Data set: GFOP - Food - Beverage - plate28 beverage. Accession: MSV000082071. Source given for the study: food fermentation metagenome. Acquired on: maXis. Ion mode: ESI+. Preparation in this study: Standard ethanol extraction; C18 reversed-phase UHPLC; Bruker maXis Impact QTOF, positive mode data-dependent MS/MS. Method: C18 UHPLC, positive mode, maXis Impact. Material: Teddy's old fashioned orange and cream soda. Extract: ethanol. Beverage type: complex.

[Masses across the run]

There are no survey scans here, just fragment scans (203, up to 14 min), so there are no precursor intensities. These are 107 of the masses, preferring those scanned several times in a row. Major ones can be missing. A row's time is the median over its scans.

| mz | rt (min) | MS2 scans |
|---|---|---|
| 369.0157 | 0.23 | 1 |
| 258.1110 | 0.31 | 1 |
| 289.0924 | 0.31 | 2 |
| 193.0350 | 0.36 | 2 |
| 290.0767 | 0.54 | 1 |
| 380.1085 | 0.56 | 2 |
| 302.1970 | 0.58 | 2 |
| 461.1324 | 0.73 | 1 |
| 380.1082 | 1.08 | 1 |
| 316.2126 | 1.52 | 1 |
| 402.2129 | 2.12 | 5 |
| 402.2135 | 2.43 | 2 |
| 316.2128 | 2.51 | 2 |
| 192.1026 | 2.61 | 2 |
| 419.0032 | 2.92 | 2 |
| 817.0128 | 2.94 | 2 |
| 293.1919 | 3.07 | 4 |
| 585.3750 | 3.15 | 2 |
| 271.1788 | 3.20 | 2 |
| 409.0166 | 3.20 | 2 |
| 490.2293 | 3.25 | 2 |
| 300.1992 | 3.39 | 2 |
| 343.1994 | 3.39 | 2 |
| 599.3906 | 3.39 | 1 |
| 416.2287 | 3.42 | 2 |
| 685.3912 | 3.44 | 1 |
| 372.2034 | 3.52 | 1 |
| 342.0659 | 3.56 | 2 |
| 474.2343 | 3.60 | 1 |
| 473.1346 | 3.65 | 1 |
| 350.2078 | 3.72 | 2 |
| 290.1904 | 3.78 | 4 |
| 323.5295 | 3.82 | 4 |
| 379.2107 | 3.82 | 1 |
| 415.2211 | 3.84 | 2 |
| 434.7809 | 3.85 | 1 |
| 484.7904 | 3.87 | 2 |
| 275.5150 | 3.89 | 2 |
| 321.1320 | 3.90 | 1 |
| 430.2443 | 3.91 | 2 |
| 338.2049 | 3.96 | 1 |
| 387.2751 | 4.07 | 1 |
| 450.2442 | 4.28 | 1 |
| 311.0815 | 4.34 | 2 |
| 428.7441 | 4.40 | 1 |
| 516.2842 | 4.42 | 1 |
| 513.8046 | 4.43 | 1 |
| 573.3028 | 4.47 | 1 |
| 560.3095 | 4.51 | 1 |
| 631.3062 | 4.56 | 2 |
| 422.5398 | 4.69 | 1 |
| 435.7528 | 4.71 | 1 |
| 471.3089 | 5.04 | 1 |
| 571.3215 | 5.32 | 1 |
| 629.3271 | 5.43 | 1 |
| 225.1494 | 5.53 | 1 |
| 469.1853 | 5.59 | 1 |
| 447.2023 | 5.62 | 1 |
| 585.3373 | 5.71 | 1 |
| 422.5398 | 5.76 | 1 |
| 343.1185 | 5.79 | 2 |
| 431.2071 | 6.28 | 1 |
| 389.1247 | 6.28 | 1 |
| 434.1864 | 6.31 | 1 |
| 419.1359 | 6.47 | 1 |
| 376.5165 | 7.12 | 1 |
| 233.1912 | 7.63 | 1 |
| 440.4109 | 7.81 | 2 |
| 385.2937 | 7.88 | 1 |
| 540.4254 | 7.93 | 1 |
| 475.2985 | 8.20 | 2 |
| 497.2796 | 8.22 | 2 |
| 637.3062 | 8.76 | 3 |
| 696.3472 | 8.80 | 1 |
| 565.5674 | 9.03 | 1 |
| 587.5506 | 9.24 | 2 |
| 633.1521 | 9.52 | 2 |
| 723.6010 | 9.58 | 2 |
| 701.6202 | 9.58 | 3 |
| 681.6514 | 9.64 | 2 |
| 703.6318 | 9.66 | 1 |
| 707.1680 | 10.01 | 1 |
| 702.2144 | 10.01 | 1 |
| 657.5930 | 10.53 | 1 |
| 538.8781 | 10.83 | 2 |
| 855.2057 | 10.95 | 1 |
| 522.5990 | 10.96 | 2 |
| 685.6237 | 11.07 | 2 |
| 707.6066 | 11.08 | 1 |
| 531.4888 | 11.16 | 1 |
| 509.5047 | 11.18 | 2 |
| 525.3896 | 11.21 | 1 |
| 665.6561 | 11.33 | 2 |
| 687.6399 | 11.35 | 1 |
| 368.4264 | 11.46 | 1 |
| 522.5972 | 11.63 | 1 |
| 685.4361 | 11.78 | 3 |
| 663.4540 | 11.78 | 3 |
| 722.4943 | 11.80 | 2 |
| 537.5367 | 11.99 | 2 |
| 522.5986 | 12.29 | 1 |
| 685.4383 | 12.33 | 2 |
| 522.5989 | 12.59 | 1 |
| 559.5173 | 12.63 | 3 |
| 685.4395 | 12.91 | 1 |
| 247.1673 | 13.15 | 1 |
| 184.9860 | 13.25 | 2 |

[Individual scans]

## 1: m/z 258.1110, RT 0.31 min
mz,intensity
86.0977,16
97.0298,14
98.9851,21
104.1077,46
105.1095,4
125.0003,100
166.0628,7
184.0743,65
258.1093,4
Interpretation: C8H20NO6P, seen as [M+H]+. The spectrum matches Glycero-3-phosphocholine, C[N+](C)(C)CCOP(=O)([O-])OCC(O)CO (MSI level 2). Alternative with the same formula: LPE O-3:0 (CCCOCC(O)COP(=O)(O)OCCN).
Peaks: 258.1093: C8H21NO6P+ (precursor); 184.0743: C5H15NO4P+ loss of C3H6O2; 166.0628: C5H13NO3P+ loss of C3H8O3; 125.0003: C2H6O4P+ loss of C6H15NO2; 104.1077: C5H14NO+ loss of C3H7O5P; 98.9851: H4O4P+ loss of C8H17NO2; 86.0977: C5H12N+ loss of C3H9O6P

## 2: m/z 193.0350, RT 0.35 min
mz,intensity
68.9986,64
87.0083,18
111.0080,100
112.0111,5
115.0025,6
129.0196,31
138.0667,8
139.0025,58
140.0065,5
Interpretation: Citric acid, C6H8O7, [M+H]+, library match (level 2). SMILES O=C(O)CC(O)(CC(=O)O)C(=O)O Regioisomers cannot be ruled out by MS2.
Peaks: 129.0196: C5H5O4+ loss of CH2O2 + H2O; 115.0025: C4H3O4+ loss of C2H6O3; 111.0080: C5H3O3+; 87.0083: C3H3O3+ loss of C3H6O4

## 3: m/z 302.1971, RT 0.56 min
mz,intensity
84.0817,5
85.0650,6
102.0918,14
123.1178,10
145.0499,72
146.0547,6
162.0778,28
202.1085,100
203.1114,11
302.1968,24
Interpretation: [M+H]+ of C15H27NO5, probably CC1(C)CC(O)CC(C)(C)N1CCOC(=O)CCC(=O)O. (p = 0.72).
Structure candidates for C15H27NO5 [M+H]+, most likely first: CC1(C)CC(O)CC(C)(C)N1CCOC(=O)CCC(=O)O, p=72%; not listed, p=28%
Peaks: 302.1968: C15H28NO5+ (precursor); 202.1085: C9H16NO4+ loss of C6H12O; 145.0499: C6H9O4+ loss of C9H19NO; 123.1178: C9H15+ loss of C6H13NO5; 102.0918: C5H12NO+; 85.0650: C5H9O+; 84.0817: C5H10N+ tetrahydropyridinium (piperidine type)

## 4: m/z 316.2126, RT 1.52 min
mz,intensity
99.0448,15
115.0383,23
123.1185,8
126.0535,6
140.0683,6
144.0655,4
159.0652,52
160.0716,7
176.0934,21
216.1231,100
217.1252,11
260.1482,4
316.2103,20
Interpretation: Tentatively COC(=O)CCC(=O)OCCN1C(C)(C)CC(O)CC1(C)C (C16H29NO5, [M+H]+). (p = 0.63).
Structure candidates for C16H29NO5 [M+H]+, most likely first: COC(=O)CCC(=O)OCCN1C(C)(C)CC(O)CC1(C)C, p=63%; C=C(CC(=O)OC)OOCCN1C(C)(C)CC(O)CC1(C)C, p=6%; COC(=O)CCC(=O)OCCN1C(C)(C)CCC(O)C1(C)C, p=3%; not listed, p=28%
Peaks: 316.2103: C16H30NO5+ (precursor); 260.1482: C12H22NO5+ loss of C4H8; 216.1231: C10H18NO4+ loss of C6H12O; 176.0934: C7H14NO4+ loss of C9H16O; 159.0652: C7H11O4+ loss of C9H19NO; 144.0655: C6H10NO3+ loss of C10H20O2; 115.0383: C5H7O3+; 99.0448: C5H7O2+

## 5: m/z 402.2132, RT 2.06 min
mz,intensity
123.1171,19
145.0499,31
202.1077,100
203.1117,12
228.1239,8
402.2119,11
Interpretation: Ion C19H32NO8+, likely [M+H]+ of C19H31NO8; structure open. (p = 0.98).
Structure candidates for C19H31NO8 [M+H]+, most likely first: CC1(C)CC(OC(=O)CCC(=O)O)CC(C)(C)N1CCOC(=O)CCC(=O)O (in silico), p=22%; not listed, p=78%
Peaks: 402.2119: C19H32NO8+ (precursor); 228.1239: C11H18NO4+ loss of C8H14O4; 202.1077: C9H16NO4+; 145.0499: C6H9O4+; 123.1171: C9H15+

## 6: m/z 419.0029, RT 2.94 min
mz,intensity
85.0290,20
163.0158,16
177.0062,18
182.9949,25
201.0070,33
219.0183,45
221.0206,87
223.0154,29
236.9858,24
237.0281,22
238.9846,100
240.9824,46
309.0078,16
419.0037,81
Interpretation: Likely Sucralose, OCC1OC(OC2(CCl)OC(CCl)C(O)C2O)C(O)C(O)C1Cl or a close isomer (C12H19Cl3O8, [M+Na]+). (p = 0.83).
Structure candidates for C12H19Cl3O8 [M+Na]+, most likely first: Sucralose, OCC1OC(OC2(CCl)OC(CCl)C(O)C2O)C(O)C(O)C1Cl, p=31%; OC1C(CCl)OC(OC2(CCl)OC(CCl)C(O)C2O)C(O)C1O, p=18%; OCC1OC(CCl)(OC2OC(CCl)C(Cl)C(O)C2O)C(O)C1O, p=12%; OCC1(OC2OC(CCl)C(Cl)C(O)C2O)OC(CCl)C(O)C1O, p=11%; CC1(OC2OC(CO)C(Cl)C(O)C2O)OC(C(Cl)Cl)C(O)C1O, p=8%; not listed, p=20%
Peaks: 419.0037: C12H19Cl3NaO8+ (precursor); 309.0078: C9H16Cl3O5+ loss of C3H3NaO3; 240.9824: C11H7Cl2O2+; 238.9846: C6H10Cl2NaO4+ loss of C6H9ClO4; 223.0154: C11H8ClO3+; 85.0290: C4H5O2+

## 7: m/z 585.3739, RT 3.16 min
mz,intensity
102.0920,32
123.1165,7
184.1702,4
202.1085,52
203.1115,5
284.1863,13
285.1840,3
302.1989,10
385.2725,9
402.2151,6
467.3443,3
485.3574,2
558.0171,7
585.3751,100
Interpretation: Ion C30H53N2O9+, likely [M+H]+ of C30H52N2O9; structure open. (p = 0.73).
Peaks: 585.3751: C30H53N2O9+ (precursor); 485.3574: C26H49N2O6+ loss of C4H4O3; 402.2151: C19H32NO8+ loss of C11H21NO; 385.2725: C20H37N2O5+; 285.1840: C19H25O2+; 284.1863: C15H26NO4+; 202.1085: C9H16NO4+; 184.1702: C11H22NO+; 123.1165: C9H15+; 102.0920: C5H12NO+

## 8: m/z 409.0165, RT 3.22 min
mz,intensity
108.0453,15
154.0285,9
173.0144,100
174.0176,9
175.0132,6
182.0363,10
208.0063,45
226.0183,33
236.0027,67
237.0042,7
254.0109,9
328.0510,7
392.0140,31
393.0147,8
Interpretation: Formula C16H12N2O7S2, ion [M+H]+. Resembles Food Yellow 3 free acid (c1cc(S(=O)(=O)O)ccc1N=Nc1c(O)ccc2cc(S(=O)(=O)O)ccc12) but not peak for peak; possibly an isomer.
Peaks: 392.0140: C16H12N2O6S2+•; 236.0027: C10H6NO4S+ loss of C6H7NO3S; 208.0063: C9H6NO3S+; 173.0144: C6H7NO3S+•; 108.0453: C6H6NO+

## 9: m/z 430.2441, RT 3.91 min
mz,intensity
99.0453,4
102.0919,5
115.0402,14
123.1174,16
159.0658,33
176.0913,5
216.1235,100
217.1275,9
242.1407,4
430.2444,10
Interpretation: [M+H]+ of C21H35NO8, probably COC(=O)CCC(=O)OCCN1C(C)(C)CC(OC(=O)CCC(=O)OC)CC1(C)C. (p = 0.78). Likely class: Carboxylic acids and derivatives.
Structure candidates for C21H35NO8 [M+H]+, most likely first: COC(=O)CCC(=O)OCCN1C(C)(C)CC(OC(=O)CCC(=O)OC)CC1(C)C, p=78%; not listed, p=22%
Peaks: 430.2444: C21H36NO8+ (precursor); 242.1407: C12H20NO4+ loss of C9H16O4; 216.1235: C10H18NO4+; 176.0913: C7H14NO4+; 159.0658: C7H11O4+; 123.1174: C9H15+; 115.0402: C5H7O3+; 102.0919: C5H12NO+; 99.0453: C5H7O2+

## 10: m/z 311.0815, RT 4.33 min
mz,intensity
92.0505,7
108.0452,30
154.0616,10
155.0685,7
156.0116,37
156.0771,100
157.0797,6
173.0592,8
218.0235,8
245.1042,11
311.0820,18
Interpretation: [M+H]+ of C12H14N4O4S, probably Sulfadimethoxine, COc1cc(NS(=O)(=O)c2ccc(N)cc2)nc(OC)n1. (p = 0.79). Likely class: Benzene and substituted derivatives.
Structure candidates for C12H14N4O4S [M+H]+, most likely first: Sulfadimethoxine, COc1cc(NS(=O)(=O)c2ccc(N)cc2)nc(OC)n1, p=79%; sulphamoprine, COc1cc(OC)nc(NS(=O)(=O)c2ccc(N)cc2)n1, p=9%; Sulfadoxine, COc1ncnc(NS(=O)(=O)c2ccc(N)cc2)c1OC, p=5%; not listed, p=7%
Peaks: 311.0820: C12H15N4O4S+ (precursor); 245.1042: C12H13N4O2+ loss of H2O2S; 218.0235: C6H8N3O4S+ loss of C6H7N; 156.0771: C6H10N3O2+ loss of C6H5NO2S; 156.0116: C6H6NO2S+ loss of C6H9N3O2; 154.0616: C6H8N3O2+ loss of C6H7NO2S; 108.0452: C6H6NO+; 92.0505: C6H6N+

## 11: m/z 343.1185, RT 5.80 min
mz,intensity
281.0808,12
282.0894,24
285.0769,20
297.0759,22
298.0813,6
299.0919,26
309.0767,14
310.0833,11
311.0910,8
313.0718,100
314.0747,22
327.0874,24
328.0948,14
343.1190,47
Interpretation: [M+H]+, C19H18O6, COc1ccc(-c2cc(=O)c3c(OC)c(OC)c(OC)cc3o2)cc1, Scutellarein tetramethyl ether [level 2] Regioisomers cannot be ruled out by MS2.
Peaks: 343.1190: C19H19O6+ (precursor); 328.0948: C18H16O6+•; 327.0874: C18H15O6+ loss of CH4; 313.0718: C17H13O6+ loss of C2H6; 311.0910: C18H15O5+ loss of CH4O; 310.0833: C18H14O5+•; 309.0767: C18H13O5+; 299.0919: C17H15O5+ loss of C2H4O; 297.0759: C17H13O5+ loss of C2H6O; 285.0769: C16H13O5+ loss of C3H6O; 282.0894: C17H14O4+•; 281.0808: C17H13O4+ loss of C2H6O2

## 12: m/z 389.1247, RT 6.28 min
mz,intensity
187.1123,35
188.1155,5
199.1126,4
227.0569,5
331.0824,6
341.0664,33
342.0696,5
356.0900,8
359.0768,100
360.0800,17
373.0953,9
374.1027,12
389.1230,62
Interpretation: Formula C20H20O8, ion [M+H]+. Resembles 5-Demethylnobiletin (COc1ccc(-c2cc(=O)c3c(O)c(OC)c(OC)c(OC)c3o2)cc1OC) but not peak for peak; possibly an isomer.
Peaks: 389.1230: C20H21O8+ (precursor); 374.1027: C19H18O8+•; 359.0768: C18H15O8+ loss of C2H6; 341.0664: C18H13O7+; 331.0824: C17H15O7+ loss of C3H6O; 227.0569: C10H11O6+ loss of C10H10O2

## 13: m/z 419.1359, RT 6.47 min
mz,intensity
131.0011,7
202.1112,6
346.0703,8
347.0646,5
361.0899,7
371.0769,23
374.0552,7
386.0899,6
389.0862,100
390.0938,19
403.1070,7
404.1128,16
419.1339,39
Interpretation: [M+H]+ of C21H22O9; a weak lead is 7-Hydroxy-3,3',4',5,6,8-hexamethoxyflavone, COc1ccc(-c2oc3c(OC)c(O)c(OC)c(OC)c3c(=O)c2OC)cc1OC or something close to it. (p = 0.53).
Peaks: 419.1339: C21H23O9+ (precursor); 404.1128: C20H20O9+•; 390.0938: C19H18O9+•; 389.0862: C19H17O9+ loss of C2H6; 371.0769: C19H15O8+; 361.0899: C18H17O8+ loss of C3H6O

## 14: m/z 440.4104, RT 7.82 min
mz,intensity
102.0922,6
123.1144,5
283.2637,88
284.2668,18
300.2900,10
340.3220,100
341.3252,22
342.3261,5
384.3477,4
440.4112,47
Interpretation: Ion C27H54NO3+, likely [M+H]+ of C27H53NO3; structure open. (p = 0.97).
Structure candidates for C27H53NO3 [M+H]+, most likely first: CCCCCCCCCCCCCCCC(=O)OCCN1C(C)(C)CC(O)CC1(C)C (in silico), p=21%; not listed, p=79%
Peaks: 440.4112: C27H54NO3+ (precursor); 384.3477: C23H46NO3+ loss of C4H8; 340.3220: C21H42NO2+ loss of C6H12O; 300.2900: C18H38NO2+ loss of C9H16O; 283.2637: C18H35O2+ loss of C9H19NO; 102.0922: C5H12NO+

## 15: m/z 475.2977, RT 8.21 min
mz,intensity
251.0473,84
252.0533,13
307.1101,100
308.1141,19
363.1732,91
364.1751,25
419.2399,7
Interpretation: Ion C28H44O4P+, likely [M+H]+ of C28H43O4P; structure open. (p = 0.90).
Peaks: 363.1732: C20H28O4P+ loss of C8H16; 307.1101: C16H20O4P+ loss of C12H24; 251.0473: C12H12O4P+

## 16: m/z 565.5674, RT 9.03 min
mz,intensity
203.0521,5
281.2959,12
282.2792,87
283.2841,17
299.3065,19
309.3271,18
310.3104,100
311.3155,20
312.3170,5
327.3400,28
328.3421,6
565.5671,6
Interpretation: [M+H]+ of C36H72N2O2; a weak lead is N-[2-(hexadecanoylamino)ethyl]octadecanamide, CCCCCCCCCCCCCCCCCC(=O)NCCNC(=O)CCCCCCCCCCCCCCC or something close to it. (p = 0.52).
Peaks: 565.5671: C36H73N2O2+ (precursor); 310.3104: C20H40NO+; 309.3271: C20H41N2+; 299.3065: C18H39N2O+; 282.2792: C18H36NO+; 281.2959: C18H37N2+

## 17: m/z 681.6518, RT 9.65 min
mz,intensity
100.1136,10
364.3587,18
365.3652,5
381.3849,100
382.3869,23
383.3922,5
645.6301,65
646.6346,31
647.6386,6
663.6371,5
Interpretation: [M+H]+ of C42H84N2O4; a weak lead is CCCCCCC(O)CCCCCCCCCCC(=O)NCCCCCCNC(=O)CCCCCCCCCCC(O)CCCCCC or something close to it. (p = 0.51). Likely class: Fatty Acyls.
Peaks: 663.6371: C42H83N2O3+ loss of H2O; 645.6301: C42H81N2O2+ loss of 2 H2O; 381.3849: C24H49N2O+; 364.3587: C24H46NO+

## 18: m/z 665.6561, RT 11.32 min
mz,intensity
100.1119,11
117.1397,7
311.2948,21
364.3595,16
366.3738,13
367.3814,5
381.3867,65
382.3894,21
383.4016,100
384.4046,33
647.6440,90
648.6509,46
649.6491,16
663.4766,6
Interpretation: Ion C42H85N2O3+, likely [M+H]+ of C42H84N2O3; structure open. (p = 0.99). Likely class: Fatty Acyls.
Structure candidates for C42H84N2O3 [M+H]+, most likely first: CCCCCCCCCCCCCCCCCC(=O)NCCCCCCNC(=O)CCCCCCCCCCC(O)CCCCCC (in silico), p=19%; not listed, p=81%
Peaks: 647.6440: C42H83N2O2+ loss of H2O; 383.4016: C24H51N2O+; 381.3867: C24H49N2O+; 366.3738: C24H48NO+; 364.3595: C24H46NO+; 311.2948: C20H39O2+; 117.1397: C6H17N2+; 100.1119: C6H14N+

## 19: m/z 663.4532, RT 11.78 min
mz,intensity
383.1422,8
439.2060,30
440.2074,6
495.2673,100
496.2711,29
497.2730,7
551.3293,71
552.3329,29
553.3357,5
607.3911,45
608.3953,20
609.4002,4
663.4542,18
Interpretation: [M+H]+ of Tris(2,4-di-tert-butylphenyl)phosphate (C42H63O4P); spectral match. CC(C)(C)c1ccc(OP(=O)(Oc2ccc(C(C)(C)C)cc2C(C)(C)C)Oc2ccc(C(C)(C)C)cc2C(C)(C)C)c(C(C)(C)C)c1.
Peaks: 663.4542: C42H64O4P+ (precursor); 607.3911: C38H56O4P+ loss of C4H8; 551.3293: C34H48O4P+ loss of C8H16; 495.2673: C30H40O4P+ loss of C12H24; 439.2060: C26H32O4P+; 383.1422: C22H24O4P+

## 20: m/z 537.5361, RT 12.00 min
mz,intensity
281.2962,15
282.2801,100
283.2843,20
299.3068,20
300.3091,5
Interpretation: [M+H]+ of C34H68N2O2; a weak lead is N-[2-(hexadecanoylamino)ethyl]hexadecanamide, CCCCCCCCCCCCCCCC(=O)NCCNC(=O)CCCCCCCCCCCCCCC or something close to it. (p = 0.68).
Peaks: 299.3068: C18H39N2O+; 282.2801: C18H36NO+; 281.2962: C18H37N2+

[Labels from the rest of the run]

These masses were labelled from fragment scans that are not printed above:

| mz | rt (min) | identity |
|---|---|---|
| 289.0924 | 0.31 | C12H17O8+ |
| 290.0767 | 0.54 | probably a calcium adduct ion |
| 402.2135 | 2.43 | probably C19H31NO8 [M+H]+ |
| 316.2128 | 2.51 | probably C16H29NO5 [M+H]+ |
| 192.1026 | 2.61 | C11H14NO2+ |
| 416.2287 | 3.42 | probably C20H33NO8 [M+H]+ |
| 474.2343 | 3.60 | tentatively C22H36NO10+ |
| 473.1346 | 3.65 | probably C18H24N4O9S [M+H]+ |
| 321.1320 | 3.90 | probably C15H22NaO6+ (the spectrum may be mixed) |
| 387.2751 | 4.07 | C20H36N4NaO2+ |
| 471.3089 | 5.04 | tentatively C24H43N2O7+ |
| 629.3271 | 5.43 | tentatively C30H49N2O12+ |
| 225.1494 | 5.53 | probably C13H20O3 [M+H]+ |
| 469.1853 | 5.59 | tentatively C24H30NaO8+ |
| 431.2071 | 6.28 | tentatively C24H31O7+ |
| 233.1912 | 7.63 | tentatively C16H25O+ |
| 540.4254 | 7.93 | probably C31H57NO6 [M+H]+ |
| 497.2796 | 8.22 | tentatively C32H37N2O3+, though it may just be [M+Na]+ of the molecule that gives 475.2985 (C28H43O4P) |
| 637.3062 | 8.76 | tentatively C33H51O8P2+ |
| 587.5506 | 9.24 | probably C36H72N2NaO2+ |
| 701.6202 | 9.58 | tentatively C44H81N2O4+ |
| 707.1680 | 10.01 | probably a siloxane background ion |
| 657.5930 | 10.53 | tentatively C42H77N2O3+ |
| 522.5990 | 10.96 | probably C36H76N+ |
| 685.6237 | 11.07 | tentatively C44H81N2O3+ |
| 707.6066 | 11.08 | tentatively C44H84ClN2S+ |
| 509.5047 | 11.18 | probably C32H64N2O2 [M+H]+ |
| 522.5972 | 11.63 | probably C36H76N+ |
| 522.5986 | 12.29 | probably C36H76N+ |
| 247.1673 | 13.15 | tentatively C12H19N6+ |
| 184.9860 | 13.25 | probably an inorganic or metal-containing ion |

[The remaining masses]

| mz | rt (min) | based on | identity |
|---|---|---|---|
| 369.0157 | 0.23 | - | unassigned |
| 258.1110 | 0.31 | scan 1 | putatively Glycero-3-phosphocholine or an isomer, C8H20NO6P [M+H]+ |
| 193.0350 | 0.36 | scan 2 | putatively Citric acid, C6H8O7 [M+H]+ |
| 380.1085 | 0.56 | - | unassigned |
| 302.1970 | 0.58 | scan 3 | likely CC1(C)CC(O)CC(C)(C)N1CCOC(=O)CCC(=O)O, C15H27NO5 [M+H]+, usually a lab contaminant |
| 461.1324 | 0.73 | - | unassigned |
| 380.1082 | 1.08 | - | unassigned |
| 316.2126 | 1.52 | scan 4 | tentatively COC(=O)CCC(=O)OCCN1C(C)(C)CC(O)CC1(C)C, C16H29NO5 [M+H]+, usually a lab contaminant |
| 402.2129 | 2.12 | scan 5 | probably C19H31NO8 [M+H]+ |
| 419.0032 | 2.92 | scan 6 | likely Sucralose or an isomer, C12H19Cl3O8 [M+Na]+ |
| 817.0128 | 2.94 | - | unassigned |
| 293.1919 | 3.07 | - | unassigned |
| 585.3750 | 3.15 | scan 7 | probably C30H52N2O9 [M+H]+ |
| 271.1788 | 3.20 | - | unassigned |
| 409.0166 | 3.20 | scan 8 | tentatively Food Yellow 3 free acid or an isomer, C16H12N2O7S2 [M+H]+ |
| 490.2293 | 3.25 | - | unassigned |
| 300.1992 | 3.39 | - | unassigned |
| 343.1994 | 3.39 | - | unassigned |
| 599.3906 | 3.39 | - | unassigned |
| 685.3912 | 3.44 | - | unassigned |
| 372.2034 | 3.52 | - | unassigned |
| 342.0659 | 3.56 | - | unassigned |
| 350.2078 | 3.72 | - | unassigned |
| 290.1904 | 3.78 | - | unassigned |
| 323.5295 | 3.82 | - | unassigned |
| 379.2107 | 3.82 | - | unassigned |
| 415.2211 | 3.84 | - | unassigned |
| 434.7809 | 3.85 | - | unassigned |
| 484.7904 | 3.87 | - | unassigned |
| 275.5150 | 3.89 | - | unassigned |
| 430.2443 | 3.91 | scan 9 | likely COC(=O)CCC(=O)OCCN1C(C)(C)CC(OC(=O)CCC(=O)OC)CC1(C)C, C21H35NO8 [M+H]+, usually a lab contaminant |
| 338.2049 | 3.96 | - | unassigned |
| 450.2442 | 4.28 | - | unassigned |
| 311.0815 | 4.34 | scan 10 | likely Sulfadimethoxine, C12H14N4O4S [M+H]+, often an added standard |
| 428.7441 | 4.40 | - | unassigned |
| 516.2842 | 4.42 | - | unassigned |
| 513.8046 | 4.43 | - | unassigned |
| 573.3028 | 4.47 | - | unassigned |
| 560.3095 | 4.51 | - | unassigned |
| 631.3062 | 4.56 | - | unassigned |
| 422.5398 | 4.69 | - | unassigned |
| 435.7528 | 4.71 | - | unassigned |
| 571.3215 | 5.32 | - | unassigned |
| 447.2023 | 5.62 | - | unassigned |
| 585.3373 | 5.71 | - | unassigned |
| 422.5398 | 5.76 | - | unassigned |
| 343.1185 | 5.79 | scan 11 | putatively Scutellarein tetramethyl ether, C19H18O6 [M+H]+ |
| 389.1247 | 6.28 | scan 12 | tentatively 5-Demethylnobiletin or an isomer, C20H20O8 [M+H]+ |
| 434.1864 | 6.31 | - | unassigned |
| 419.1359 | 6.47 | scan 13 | tentatively 7-Hydroxy-3,3',4',5,6,8-hexamethoxyflavone or an isomer, C21H22O9 [M+H]+ |
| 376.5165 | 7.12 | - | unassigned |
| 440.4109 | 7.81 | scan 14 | probably C27H53NO3 [M+H]+ |
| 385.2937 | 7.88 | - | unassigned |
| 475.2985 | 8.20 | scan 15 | probably C28H43O4P [M+H]+ |
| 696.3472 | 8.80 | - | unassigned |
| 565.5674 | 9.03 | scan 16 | tentatively N-[2-(hexadecanoylamino)ethyl]octadecanamide or an isomer, C36H72N2O2 [M+H]+, usually a lab contaminant |
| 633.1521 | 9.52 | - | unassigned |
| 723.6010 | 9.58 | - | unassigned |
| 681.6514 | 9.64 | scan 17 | tentatively CCCCCCC(O)CCCCCCCCCCC(=O)NCCCCCCNC(=O)CCCCCCCCCCC(O)CCCCCC or an isomer, C42H84N2O4 [M+H]+, usually a lab contaminant |
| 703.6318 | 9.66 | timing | probably [M+Na]+ of the molecule that gives 681.6514 (C42H84N2O4), usually a lab contaminant |
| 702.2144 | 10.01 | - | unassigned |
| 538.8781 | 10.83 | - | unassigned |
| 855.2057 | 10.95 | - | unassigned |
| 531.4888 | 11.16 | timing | probably [M+Na]+ of the molecule that gives 509.5047 (C32H64N2O2) |
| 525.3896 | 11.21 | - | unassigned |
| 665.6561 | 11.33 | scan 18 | probably C42H84N2O3 [M+H]+ |
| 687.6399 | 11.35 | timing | probably [M+Na]+ of the molecule that gives 665.6561 (C42H84N2O3) |
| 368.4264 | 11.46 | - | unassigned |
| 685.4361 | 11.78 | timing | probably [M+Na]+ of the molecule that gives 663.4540 (putatively Tris(2,4-di-tert-butylphenyl)phosphate), usually a lab contaminant |
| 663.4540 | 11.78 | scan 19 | putatively Tris(2,4-di-tert-butylphenyl)phosphate, C42H63O4P [M+H]+, usually a lab contaminant |
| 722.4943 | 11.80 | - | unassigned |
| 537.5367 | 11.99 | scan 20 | tentatively N-[2-(hexadecanoylamino)ethyl]hexadecanamide or an isomer, C34H68N2O2 [M+H]+, usually a lab contaminant |
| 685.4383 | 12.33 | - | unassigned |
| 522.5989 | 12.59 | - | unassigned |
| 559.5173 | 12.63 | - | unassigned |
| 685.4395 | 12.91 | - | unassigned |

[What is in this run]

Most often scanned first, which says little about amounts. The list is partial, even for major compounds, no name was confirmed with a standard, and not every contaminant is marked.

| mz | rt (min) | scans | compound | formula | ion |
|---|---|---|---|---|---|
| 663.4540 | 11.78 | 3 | putatively Tris(2,4-di-tert-butylphenyl)phosphate, usually a lab contaminant | C42H63O4P | [M+H]+ |
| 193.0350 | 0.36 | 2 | putatively Citric acid | C6H8O7 | [M+H]+ |
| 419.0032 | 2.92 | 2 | likely Sucralose or an isomer | C12H19Cl3O8 | [M+Na]+ |
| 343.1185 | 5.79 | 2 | putatively Scutellarein tetramethyl ether | C19H18O6 | [M+H]+ |
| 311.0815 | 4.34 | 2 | likely Sulfadimethoxine, often an added standard | C12H14N4O4S | [M+H]+ |
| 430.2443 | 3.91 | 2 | likely COC(=O)CCC(=O)OCCN1C(C)(C)CC(OC(=O)CCC(=O)OC)CC1(C)C, usually a lab contaminant | C21H35NO8 | [M+H]+ |
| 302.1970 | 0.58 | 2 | likely CC1(C)CC(O)CC(C)(C)N1CCOC(=O)CCC(=O)O, usually a lab contaminant | C15H27NO5 | [M+H]+ |
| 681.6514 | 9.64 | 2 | tentatively CCCCCCC(O)CCCCCCCCCCC(=O)NCCCCCCNC(=O)CCCCCCCCCCC(O)CCCCCC or an isomer, usually a lab contaminant | C42H84N2O4 | [M+H]+ |
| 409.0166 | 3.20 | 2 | tentatively Food Yellow 3 free acid or an isomer | C16H12N2O7S2 | [M+H]+ |
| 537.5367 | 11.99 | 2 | tentatively N-[2-(hexadecanoylamino)ethyl]hexadecanamide or an isomer, usually a lab contaminant | C34H68N2O2 | [M+H]+ |
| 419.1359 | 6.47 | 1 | tentatively 7-Hydroxy-3,3',4',5,6,8-hexamethoxyflavone or an isomer | C21H22O9 | [M+H]+ |
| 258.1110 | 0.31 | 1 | putatively Glycero-3-phosphocholine or an isomer | C8H20NO6P | [M+H]+ |
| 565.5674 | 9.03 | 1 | tentatively N-[2-(hexadecanoylamino)ethyl]octadecanamide or an isomer, usually a lab contaminant | C36H72N2O2 | [M+H]+ |
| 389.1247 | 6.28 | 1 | tentatively 5-Demethylnobiletin or an isomer | C20H20O8 | [M+H]+ |
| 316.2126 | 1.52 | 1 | tentatively COC(=O)CCC(=O)OCCN1C(C)(C)CC(O)CC1(C)C, usually a lab contaminant | C16H29NO5 | [M+H]+ |